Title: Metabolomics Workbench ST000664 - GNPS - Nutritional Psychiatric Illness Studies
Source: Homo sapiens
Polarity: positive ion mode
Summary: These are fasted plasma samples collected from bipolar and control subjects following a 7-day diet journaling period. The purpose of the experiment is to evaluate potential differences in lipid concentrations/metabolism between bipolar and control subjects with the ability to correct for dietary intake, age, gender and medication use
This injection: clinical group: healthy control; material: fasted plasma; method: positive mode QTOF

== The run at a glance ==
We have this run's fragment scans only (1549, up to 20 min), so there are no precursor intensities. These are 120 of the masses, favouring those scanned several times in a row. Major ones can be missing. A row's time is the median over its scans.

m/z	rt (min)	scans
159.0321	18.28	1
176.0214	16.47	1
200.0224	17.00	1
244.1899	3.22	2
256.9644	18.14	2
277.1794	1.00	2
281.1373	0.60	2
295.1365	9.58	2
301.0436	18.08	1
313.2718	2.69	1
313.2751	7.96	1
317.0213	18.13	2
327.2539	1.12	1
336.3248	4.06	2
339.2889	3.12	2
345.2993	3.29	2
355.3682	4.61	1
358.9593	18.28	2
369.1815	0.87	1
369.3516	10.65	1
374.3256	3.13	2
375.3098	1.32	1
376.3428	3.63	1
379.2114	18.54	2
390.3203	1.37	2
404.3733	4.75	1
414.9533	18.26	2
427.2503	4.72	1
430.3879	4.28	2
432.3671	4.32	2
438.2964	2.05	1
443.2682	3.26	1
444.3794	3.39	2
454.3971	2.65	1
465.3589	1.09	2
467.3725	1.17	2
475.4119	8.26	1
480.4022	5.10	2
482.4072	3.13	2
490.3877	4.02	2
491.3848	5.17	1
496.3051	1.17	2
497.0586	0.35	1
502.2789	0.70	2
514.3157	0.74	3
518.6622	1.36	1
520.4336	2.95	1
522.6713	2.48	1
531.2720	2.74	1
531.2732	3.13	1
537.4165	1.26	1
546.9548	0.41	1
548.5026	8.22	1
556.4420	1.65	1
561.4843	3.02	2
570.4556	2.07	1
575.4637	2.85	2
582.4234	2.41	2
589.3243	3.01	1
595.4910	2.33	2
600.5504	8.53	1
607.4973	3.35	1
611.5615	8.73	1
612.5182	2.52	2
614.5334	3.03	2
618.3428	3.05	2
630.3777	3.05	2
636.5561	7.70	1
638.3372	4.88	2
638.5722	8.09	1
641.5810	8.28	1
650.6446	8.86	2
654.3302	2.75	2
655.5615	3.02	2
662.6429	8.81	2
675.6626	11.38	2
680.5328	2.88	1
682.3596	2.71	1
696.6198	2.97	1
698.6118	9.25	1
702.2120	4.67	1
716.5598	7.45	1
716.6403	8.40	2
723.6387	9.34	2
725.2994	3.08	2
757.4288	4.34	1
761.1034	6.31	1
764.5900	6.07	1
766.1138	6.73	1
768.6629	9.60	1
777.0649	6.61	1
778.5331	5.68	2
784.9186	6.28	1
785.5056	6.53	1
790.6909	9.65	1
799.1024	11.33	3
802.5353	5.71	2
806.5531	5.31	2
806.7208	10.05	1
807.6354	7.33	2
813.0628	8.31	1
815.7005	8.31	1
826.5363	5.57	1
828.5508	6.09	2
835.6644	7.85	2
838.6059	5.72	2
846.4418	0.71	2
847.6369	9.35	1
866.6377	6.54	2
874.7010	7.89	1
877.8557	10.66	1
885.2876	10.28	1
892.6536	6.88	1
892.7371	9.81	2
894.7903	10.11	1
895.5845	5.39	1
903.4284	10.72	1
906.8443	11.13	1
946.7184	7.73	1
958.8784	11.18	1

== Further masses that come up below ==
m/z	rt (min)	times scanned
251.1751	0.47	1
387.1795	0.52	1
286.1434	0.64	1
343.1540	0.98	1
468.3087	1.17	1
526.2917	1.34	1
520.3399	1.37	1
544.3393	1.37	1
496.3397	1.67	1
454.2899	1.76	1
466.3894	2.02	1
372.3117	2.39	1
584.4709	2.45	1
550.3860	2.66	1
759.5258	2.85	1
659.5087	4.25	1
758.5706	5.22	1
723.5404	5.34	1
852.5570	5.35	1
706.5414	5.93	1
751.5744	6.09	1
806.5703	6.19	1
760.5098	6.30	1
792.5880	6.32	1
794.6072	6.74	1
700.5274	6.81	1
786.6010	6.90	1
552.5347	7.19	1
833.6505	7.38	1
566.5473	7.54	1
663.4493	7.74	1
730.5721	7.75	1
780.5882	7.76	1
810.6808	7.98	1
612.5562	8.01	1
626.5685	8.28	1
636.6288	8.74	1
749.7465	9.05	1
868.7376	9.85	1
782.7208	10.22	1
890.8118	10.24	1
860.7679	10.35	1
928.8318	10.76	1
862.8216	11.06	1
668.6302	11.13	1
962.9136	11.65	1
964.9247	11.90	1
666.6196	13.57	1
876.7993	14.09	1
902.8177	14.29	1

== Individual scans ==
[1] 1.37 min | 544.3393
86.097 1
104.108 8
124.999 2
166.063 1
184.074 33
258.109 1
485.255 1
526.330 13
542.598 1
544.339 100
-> Lipid: LPC 20:4 (C28H50NO7P, [M+H]+). Double-bond position and branching are not determined.
Annotated peaks:
- 86.097 = C5H12N+
- 104.108 = C5H14NO+
- 124.999 = C2H6O4P+
- 184.074 = C5H15NO4P+
- 526.330 = C28H49NO6P+
- 544.339 = C28H51NO7P+ (precursor)

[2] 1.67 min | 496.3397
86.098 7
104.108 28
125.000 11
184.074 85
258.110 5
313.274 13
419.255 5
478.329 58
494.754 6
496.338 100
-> Level 3: LPC 16:0 | C24H50NO7P | [M+H]+.
Annotated peaks:
- 125.000 = C2H6O4P+
- 184.074 = C5H15NO4P+
- 258.110 = C8H21NO6P+
- 313.274 = C19H37O3+
- 419.255 = C21H40O6P+
- 478.329 = C24H49NO6P+
- 496.338 = C24H51NO7P+ (precursor)

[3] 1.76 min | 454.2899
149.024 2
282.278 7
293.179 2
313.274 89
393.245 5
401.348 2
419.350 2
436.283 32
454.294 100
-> [M+H]+ of LPE 16:0, C21H44NO7P (rule-based lipid annotation). The spectrum gives chain length, not branching or attachment site.
Annotated peaks:
- 313.274 = C19H37O3+
- 436.283 = C21H43NO6P+
- 454.294 = C21H45NO7P+ (precursor)

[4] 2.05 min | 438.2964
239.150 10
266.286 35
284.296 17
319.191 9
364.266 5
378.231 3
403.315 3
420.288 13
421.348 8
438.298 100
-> Likely the lipid LPE O-16:1 (C21H44NO6P, [M+H]+). Confidence 0.88.
Annotated peaks:
- 266.286 = C18H36N+
- 284.296 = C18H38NO+
- 420.288 = C21H43NO5P+
- 438.298 = C21H45NO6P+ (precursor)

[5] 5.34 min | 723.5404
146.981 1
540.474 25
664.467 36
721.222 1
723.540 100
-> Tentatively the lipid SM 34:2;O2 (C39H77N2O6P, [M+Na]+). Confidence 0.55.
Annotated peaks:
- 540.474 = C34H63NNaO2+
- 664.467 = C36H68NNaO6P+
- 723.540 = C39H77N2NaO6P+ (precursor)

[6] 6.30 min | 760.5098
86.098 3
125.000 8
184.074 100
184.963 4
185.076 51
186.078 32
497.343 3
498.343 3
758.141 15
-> Lipid PS 34:2 (C40H74NO10P, [M+H]+); chains and positions are not fixed. Confidence 0.93.
Annotated peaks:
- 125.000 = C2H6O4P+
- 184.074 = C5H15NO4P+

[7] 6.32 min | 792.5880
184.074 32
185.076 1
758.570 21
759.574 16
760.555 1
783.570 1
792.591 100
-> [M+H]+ of PC O-38:6, C46H82NO7P (rule-based lipid annotation).
Annotated peaks:
- 184.074 = C5H15NO4P+
- 792.591 = C46H83NO7P+ (precursor)

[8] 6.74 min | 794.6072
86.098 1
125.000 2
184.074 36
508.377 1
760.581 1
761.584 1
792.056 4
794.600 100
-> Level 3: PC O-38:5 | C46H84NO7P | [M+H]+. Only the total of carbons and double bonds is known.
Annotated peaks:
- 125.000 = C2H6O4P+
- 184.074 = C5H15NO4P+
- 794.600 = C46H85NO7P+ (precursor)

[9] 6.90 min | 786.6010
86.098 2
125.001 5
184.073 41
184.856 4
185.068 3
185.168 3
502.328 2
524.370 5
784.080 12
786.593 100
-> PC 36:2, C44H84NO8P, [M+H]+; phosphatidylcholine by its class-specific fragments. Only the total of carbons and double bonds is known.
Annotated peaks:
- 125.001 = C2H6O4P+
- 184.073 = C5H15NO4P+
- 502.328 = C26H49NO6P+
- 524.370 = C26H55NO7P+

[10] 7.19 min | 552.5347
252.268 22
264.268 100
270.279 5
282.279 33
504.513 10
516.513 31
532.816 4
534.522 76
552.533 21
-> Level 3: Cer 18:1;O2/17:0 | C35H69NO3 | [M+H]+.
Annotated peaks:
- 252.268 = C17H34N+
- 264.268 = C18H34N+
- 270.279 = C17H36NO+
- 282.279 = C18H36NO+
- 504.513 = C34H66NO+
- 516.513 = C35H66NO+
- 552.533 = C35H70NO3+ (precursor)

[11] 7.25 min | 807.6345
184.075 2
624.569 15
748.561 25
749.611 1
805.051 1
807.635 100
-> Lipid SM 40:2;O2 (C45H89N2O6P, [M+Na]+); chains and positions are not fixed. Confidence 0.99.
Annotated peaks:
- 184.075 = C12H10NO+
- 748.561 = C42H80NNaO6P+
- 807.635 = C45H89N2NaO6P+ (precursor)

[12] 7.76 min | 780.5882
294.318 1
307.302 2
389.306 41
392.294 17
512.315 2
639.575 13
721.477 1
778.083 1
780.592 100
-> Tentatively the lipid PE O-40:5 (C45H82NO7P, [M+H]+). Confidence 0.52.
Annotated peaks:
- 389.306 = C25H41O3+
- 512.315 = C27H47NO6P+
- 639.575 = C43H75O3+
- 780.592 = C45H83NO7P+ (precursor)

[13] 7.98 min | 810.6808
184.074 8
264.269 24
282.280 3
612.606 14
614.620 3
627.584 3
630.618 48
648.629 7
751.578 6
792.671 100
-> Tentatively the lipid HexCer 42:2;O2 (C48H91NO8, [M+H]+). Confidence 0.55.
Annotated peaks:
- 264.269 = C18H34N+
- 630.618 = C42H80NO2+
- 648.629 = C42H82NO3+
- 792.671 = C48H90NO7+

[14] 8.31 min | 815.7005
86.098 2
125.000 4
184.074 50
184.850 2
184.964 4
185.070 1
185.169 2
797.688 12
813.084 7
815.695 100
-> Fragments are those of a sphingomyelin. Mass fits SM 42:1;O2, C47H95N2O6P, as [M+H]+. Only the total of carbons and double bonds is known.
Annotated peaks:
- 125.000 = C2H6O4P+
- 184.074 = C5H15NO4P+
- 797.688 = C47H94N2O5P+
- 815.695 = C47H96N2O6P+ (precursor)

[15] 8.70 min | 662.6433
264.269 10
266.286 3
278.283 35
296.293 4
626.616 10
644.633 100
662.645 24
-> Tentatively the lipid Cer 43:2;O2 (C43H83NO3, [M+H]+). Confidence 0.59.
Annotated peaks:
- 264.269 = C18H34N+
- 278.283 = C19H36N+
- 644.633 = C43H82NO2+
- 662.645 = C43H84NO3+ (precursor)

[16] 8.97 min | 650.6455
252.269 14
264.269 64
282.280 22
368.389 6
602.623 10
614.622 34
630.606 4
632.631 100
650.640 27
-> Lipid: Cer 18:1;O2/24:0 (C42H83NO3, [M+H]+). Double-bond positions are not determined.
Annotated peaks:
- 252.269 = C17H34N+
- 264.269 = C18H34N+
- 282.280 = C18H36NO+
- 368.389 = C24H50NO+
- 602.623 = C41H80NO+
- 614.622 = C42H80NO+
- 650.640 = C42H84NO3+ (precursor)

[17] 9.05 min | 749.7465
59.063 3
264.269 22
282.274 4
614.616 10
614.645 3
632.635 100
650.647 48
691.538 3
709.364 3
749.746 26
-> Likely the lipid Cer 48:2;O2 (C48H93NO3, [M+NH4]+). Confidence 0.89.
Annotated peaks:
- 264.269 = C18H34N+
- 632.635 = C42H82NO2+
- 650.647 = C42H84NO3+
- 749.746 = C48H97N2O3+ (precursor)

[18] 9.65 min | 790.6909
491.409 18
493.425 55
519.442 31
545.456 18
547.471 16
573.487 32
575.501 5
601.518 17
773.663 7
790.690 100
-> [M+NH4]+ of TG 46:3, C49H88O6 (rule-based lipid annotation).
Annotated peaks:
- 491.409 = C31H55O4+
- 493.425 = C31H57O4+
- 519.442 = C33H59O4+
- 545.456 = C35H61O4+
- 547.471 = C35H63O4+
- 573.487 = C37H65O4+
- 601.518 = C39H69O4+
- 773.663 = C49H89O6+
- 790.690 = C49H92NO6+ (precursor)

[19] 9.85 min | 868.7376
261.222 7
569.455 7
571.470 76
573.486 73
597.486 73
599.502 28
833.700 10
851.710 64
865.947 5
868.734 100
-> triacylglycerol; TG 52:6; C55H94O6; [M+NH4]+. Only the total of carbons and double bonds is known.
Annotated peaks:
- 261.222 = C18H29O+
- 569.455 = C37H61O4+
- 571.470 = C37H63O4+
- 573.486 = C37H65O4+
- 597.486 = C39H65O4+
- 599.502 = C39H67O4+
- 833.700 = C55H93O5+
- 851.710 = C55H95O6+
- 868.734 = C55H98NO6+ (precursor)

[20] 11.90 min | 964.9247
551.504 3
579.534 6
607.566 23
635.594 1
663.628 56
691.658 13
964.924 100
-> Lipid: TG 58:0 (C61H118O6, [M+NH4]+).
Annotated peaks:
- 551.504 = C35H67O4+
- 579.534 = C37H71O4+
- 607.566 = C39H75O4+
- 663.628 = C43H83O4+
- 691.658 = C45H87O4+
- 964.924 = C61H122NO6+ (precursor)

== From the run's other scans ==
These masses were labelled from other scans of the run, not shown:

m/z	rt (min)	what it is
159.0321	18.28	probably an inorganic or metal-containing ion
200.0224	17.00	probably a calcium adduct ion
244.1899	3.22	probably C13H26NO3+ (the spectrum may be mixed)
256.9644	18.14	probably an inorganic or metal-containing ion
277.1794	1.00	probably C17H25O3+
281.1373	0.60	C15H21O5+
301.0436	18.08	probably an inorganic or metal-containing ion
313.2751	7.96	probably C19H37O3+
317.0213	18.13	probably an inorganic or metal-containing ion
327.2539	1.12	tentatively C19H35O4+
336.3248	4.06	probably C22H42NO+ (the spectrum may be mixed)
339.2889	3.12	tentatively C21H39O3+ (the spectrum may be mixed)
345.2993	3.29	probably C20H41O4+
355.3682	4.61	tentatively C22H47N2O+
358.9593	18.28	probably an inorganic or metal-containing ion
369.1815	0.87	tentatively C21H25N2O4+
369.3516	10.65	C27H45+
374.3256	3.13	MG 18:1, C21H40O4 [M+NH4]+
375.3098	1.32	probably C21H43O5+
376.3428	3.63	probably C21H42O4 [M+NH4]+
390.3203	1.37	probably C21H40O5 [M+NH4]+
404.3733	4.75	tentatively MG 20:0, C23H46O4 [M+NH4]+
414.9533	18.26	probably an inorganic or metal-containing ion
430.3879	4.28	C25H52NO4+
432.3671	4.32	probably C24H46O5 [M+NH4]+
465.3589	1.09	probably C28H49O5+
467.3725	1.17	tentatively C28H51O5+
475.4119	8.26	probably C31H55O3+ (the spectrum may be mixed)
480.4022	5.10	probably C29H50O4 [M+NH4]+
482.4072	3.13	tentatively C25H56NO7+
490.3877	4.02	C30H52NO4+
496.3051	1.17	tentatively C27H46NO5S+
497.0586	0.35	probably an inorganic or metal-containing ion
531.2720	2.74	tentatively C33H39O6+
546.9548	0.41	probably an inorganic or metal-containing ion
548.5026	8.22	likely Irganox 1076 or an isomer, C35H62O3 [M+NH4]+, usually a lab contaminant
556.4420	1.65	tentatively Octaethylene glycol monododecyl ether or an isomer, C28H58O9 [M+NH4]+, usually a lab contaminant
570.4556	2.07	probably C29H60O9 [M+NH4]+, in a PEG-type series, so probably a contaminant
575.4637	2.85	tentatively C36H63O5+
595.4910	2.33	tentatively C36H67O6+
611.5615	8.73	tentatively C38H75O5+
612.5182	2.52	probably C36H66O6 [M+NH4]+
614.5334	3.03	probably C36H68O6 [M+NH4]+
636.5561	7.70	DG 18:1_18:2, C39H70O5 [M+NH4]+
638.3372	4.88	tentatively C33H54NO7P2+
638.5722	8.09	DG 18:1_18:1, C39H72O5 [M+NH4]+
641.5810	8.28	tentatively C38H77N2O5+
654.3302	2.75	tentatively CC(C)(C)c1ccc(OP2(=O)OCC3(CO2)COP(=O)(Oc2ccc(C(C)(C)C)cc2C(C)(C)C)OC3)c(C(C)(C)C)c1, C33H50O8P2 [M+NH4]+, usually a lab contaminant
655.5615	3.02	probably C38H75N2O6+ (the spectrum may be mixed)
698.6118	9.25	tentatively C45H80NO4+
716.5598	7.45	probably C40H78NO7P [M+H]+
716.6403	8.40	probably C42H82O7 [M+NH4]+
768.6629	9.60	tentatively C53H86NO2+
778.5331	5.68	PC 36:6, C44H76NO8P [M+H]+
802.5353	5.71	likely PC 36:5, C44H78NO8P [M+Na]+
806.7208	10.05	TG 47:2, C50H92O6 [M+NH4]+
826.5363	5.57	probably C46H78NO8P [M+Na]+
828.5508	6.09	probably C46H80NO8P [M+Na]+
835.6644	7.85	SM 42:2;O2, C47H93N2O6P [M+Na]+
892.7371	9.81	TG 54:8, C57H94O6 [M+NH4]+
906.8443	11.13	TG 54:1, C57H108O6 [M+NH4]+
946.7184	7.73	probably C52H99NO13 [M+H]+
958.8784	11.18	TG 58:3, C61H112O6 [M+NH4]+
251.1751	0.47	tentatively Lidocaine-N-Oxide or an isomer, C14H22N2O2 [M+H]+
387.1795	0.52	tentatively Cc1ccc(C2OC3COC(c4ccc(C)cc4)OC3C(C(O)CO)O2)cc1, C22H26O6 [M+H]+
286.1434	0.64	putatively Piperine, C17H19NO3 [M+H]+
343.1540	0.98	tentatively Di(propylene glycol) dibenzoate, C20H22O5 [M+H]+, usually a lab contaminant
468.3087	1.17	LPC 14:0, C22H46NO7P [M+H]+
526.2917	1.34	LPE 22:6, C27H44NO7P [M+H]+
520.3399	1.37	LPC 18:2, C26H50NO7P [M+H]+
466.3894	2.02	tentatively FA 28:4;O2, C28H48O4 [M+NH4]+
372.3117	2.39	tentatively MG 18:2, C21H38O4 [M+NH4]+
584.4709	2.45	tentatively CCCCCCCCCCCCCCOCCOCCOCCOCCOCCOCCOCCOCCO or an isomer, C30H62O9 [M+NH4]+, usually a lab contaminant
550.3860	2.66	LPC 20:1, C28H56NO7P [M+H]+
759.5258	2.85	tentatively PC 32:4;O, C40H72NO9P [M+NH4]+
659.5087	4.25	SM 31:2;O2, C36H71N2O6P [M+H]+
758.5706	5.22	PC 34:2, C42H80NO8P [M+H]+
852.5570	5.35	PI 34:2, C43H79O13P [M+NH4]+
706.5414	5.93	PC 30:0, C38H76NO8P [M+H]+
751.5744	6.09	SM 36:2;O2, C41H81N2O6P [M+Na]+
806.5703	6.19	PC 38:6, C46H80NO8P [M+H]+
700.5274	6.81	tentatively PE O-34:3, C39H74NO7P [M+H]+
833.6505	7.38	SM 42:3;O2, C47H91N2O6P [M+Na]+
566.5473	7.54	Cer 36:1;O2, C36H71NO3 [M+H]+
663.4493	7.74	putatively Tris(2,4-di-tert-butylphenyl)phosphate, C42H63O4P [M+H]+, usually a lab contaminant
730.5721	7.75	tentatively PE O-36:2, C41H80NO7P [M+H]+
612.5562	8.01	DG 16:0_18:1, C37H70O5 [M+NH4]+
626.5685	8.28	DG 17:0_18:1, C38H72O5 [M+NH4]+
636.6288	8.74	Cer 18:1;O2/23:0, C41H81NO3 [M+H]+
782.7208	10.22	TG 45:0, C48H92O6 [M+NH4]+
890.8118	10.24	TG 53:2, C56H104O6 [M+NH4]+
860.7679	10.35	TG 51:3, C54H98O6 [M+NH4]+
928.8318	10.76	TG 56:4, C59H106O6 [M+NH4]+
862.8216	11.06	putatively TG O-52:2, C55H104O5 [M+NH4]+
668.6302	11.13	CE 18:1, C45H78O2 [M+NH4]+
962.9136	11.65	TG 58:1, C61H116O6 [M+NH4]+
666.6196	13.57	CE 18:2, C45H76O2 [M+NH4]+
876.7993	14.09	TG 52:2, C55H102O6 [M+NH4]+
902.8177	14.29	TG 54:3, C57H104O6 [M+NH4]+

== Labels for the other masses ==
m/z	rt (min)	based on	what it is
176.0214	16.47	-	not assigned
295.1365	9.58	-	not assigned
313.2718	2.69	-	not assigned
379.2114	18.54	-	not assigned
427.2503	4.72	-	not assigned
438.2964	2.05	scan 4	likely LPE O-16:1, C21H44NO6P [M+H]+
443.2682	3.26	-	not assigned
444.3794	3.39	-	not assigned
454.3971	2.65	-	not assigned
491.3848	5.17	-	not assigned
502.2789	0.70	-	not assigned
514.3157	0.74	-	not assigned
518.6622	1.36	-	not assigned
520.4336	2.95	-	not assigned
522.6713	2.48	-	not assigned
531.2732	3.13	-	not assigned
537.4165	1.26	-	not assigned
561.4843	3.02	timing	probably [M+H-2H2O]+ of the molecule that gives 614.5334 (C36H68O6)
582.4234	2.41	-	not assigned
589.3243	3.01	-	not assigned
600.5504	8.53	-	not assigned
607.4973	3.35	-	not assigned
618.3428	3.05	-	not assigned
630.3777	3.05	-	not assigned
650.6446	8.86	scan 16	Cer 18:1;O2/24:0, C42H83NO3 [M+H]+
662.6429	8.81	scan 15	tentatively Cer 43:2;O2, C43H83NO3 [M+H]+
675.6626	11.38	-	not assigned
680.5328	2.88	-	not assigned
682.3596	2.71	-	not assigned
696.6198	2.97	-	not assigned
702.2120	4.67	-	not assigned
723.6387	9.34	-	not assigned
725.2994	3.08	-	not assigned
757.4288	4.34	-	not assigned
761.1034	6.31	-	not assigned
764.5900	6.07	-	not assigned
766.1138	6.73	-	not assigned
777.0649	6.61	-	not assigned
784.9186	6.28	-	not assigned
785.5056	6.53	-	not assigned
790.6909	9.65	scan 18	TG 46:3, C49H88O6 [M+NH4]+
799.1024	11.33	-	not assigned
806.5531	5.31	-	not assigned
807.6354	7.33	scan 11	SM 40:2;O2, C45H89N2O6P [M+Na]+
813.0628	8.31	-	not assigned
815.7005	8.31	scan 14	SM 42:1;O2, C47H95N2O6P [M+H]+
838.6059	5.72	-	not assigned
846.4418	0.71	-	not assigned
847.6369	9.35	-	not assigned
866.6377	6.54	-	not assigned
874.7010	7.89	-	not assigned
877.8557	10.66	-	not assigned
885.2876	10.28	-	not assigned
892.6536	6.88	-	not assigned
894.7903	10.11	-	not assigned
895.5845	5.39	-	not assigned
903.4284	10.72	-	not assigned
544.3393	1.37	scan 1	LPC 20:4, C28H50NO7P [M+H]+
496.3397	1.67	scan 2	LPC 16:0, C24H50NO7P [M+H]+
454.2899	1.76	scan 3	LPE 16:0, C21H44NO7P [M+H]+
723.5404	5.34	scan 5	tentatively SM 34:2;O2, C39H77N2O6P [M+Na]+
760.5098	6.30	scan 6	PS 34:2, C40H74NO10P [M+H]+
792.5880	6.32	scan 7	PC O-38:6, C46H82NO7P [M+H]+
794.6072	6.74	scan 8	PC O-38:5, C46H84NO7P [M+H]+
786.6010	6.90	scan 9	PC 36:2, C44H84NO8P [M+H]+
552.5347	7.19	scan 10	Cer 18:1;O2/17:0, C35H69NO3 [M+H]+
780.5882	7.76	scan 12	tentatively PE O-40:5, C45H82NO7P [M+H]+
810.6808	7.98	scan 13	tentatively HexCer 42:2;O2, C48H91NO8 [M+H]+
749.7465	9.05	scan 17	likely Cer 48:2;O2, C48H93NO3 [M+NH4]+
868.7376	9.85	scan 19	TG 52:6, C55H94O6 [M+NH4]+
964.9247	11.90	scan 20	TG 58:0, C61H118O6 [M+NH4]+

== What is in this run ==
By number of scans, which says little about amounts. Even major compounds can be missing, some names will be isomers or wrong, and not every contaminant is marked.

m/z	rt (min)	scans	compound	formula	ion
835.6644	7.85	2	SM 42:2;O2	C47H93N2O6P	[M+Na]+
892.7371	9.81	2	TG 54:8	C57H94O6	[M+NH4]+
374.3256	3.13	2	MG 18:1	C21H40O4	[M+NH4]+
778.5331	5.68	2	PC 36:6	C44H76NO8P	[M+H]+
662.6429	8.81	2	tentatively Cer 43:2;O2	C43H83NO3	[M+H]+
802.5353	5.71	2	likely PC 36:5	C44H78NO8P	[M+Na]+
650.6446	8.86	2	Cer 18:1;O2/24:0	C42H83NO3	[M+H]+
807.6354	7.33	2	SM 40:2;O2	C45H89N2O6P	[M+Na]+
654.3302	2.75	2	tentatively CC(C)(C)c1ccc(OP2(=O)OCC3(CO2)COP(=O)(Oc2ccc(C(C)(C)C)cc2C(C)(C)C)OC3)c(C(C)(C)C)c1, usually a lab contaminant	C33H50O8P2	[M+NH4]+
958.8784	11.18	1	TG 58:3	C61H112O6	[M+NH4]+
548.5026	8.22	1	likely Irganox 1076 or an isomer, usually a lab contaminant	C35H62O3	[M+NH4]+
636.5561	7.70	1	DG 18:1_18:2	C39H70O5	[M+NH4]+
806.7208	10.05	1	TG 47:2	C50H92O6	[M+NH4]+
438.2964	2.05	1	likely LPE O-16:1	C21H44NO6P	[M+H]+
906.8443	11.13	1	TG 54:1	C57H108O6	[M+NH4]+
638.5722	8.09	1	DG 18:1_18:1	C39H72O5	[M+NH4]+
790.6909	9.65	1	TG 46:3	C49H88O6	[M+NH4]+
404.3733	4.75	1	tentatively MG 20:0	C23H46O4	[M+NH4]+
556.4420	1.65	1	tentatively Octaethylene glycol monododecyl ether or an isomer, usually a lab contaminant	C28H58O9	[M+NH4]+
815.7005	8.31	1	SM 42:1;O2	C47H95N2O6P	[M+H]+
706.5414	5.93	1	PC 30:0	C38H76NO8P	[M+H]+
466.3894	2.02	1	tentatively FA 28:4;O2	C28H48O4	[M+NH4]+
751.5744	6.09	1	SM 36:2;O2	C41H81N2O6P	[M+Na]+
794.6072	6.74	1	PC O-38:5	C46H84NO7P	[M+H]+
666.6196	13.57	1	CE 18:2	C45H76O2	[M+NH4]+
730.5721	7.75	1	tentatively PE O-36:2	C41H80NO7P	[M+H]+
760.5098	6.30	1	PS 34:2	C40H74NO10P	[M+H]+
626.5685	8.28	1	DG 17:0_18:1	C38H72O5	[M+NH4]+
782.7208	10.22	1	TG 45:0	C48H92O6	[M+NH4]+
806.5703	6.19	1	PC 38:6	C46H80NO8P	[M+H]+
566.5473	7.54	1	Cer 36:1;O2	C36H71NO3	[M+H]+
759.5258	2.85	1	tentatively PC 32:4;O	C40H72NO9P	[M+NH4]+
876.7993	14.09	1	TG 52:2	C55H102O6	[M+NH4]+
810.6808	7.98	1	tentatively HexCer 42:2;O2	C48H91NO8	[M+H]+
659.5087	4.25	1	SM 31:2;O2	C36H71N2O6P	[M+H]+
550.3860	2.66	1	LPC 20:1	C28H56NO7P	[M+H]+
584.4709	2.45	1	tentatively CCCCCCCCCCCCCCOCCOCCOCCOCCOCCOCCOCCOCCO or an isomer, usually a lab contaminant	C30H62O9	[M+NH4]+
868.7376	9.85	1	TG 52:6	C55H94O6	[M+NH4]+
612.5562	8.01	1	DG 16:0_18:1	C37H70O5	[M+NH4]+
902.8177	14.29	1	TG 54:3	C57H104O6	[M+NH4]+
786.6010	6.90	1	PC 36:2	C44H84NO8P	[M+H]+
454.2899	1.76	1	LPE 16:0	C21H44NO7P	[M+H]+
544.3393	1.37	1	LPC 20:4	C28H50NO7P	[M+H]+
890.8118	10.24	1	TG 53:2	C56H104O6	[M+NH4]+
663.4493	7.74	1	putatively Tris(2,4-di-tert-butylphenyl)phosphate, usually a lab contaminant	C42H63O4P	[M+H]+
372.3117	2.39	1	tentatively MG 18:2	C21H38O4	[M+NH4]+
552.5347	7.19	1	Cer 18:1;O2/17:0	C35H69NO3	[M+H]+
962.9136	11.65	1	TG 58:1	C61H116O6	[M+NH4]+
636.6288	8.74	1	Cer 18:1;O2/23:0	C41H81NO3	[M+H]+
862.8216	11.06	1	putatively TG O-52:2	C55H104O5	[M+NH4]+
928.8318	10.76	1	TG 56:4	C59H106O6	[M+NH4]+
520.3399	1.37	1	LPC 18:2	C26H50NO7P	[M+H]+
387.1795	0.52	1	tentatively Cc1ccc(C2OC3COC(c4ccc(C)cc4)OC3C(C(O)CO)O2)cc1	C22H26O6	[M+H]+
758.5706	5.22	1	PC 34:2	C42H80NO8P	[M+H]+
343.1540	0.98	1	tentatively Di(propylene glycol) dibenzoate, usually a lab contaminant	C20H22O5	[M+H]+
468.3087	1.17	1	LPC 14:0	C22H46NO7P	[M+H]+
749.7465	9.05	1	likely Cer 48:2;O2	C48H93NO3	[M+NH4]+
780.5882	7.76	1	tentatively PE O-40:5	C45H82NO7P	[M+H]+
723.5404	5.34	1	tentatively SM 34:2;O2	C39H77N2O6P	[M+Na]+
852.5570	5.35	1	PI 34:2	C43H79O13P	[M+NH4]+
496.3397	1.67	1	LPC 16:0	C24H50NO7P	[M+H]+
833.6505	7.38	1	SM 42:3;O2	C47H91N2O6P	[M+Na]+
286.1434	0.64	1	putatively Piperine	C17H19NO3	[M+H]+
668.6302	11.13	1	CE 18:1	C45H78O2	[M+NH4]+
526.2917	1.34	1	LPE 22:6	C27H44NO7P	[M+H]+
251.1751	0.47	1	tentatively Lidocaine-N-Oxide or an isomer	C14H22N2O2	[M+H]+
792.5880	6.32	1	PC O-38:6	C46H82NO7P	[M+H]+
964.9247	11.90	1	TG 58:0	C61H118O6	[M+NH4]+
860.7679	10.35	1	TG 51:3	C54H98O6	[M+NH4]+
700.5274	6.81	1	tentatively PE O-34:3	C39H74NO7P	[M+H]+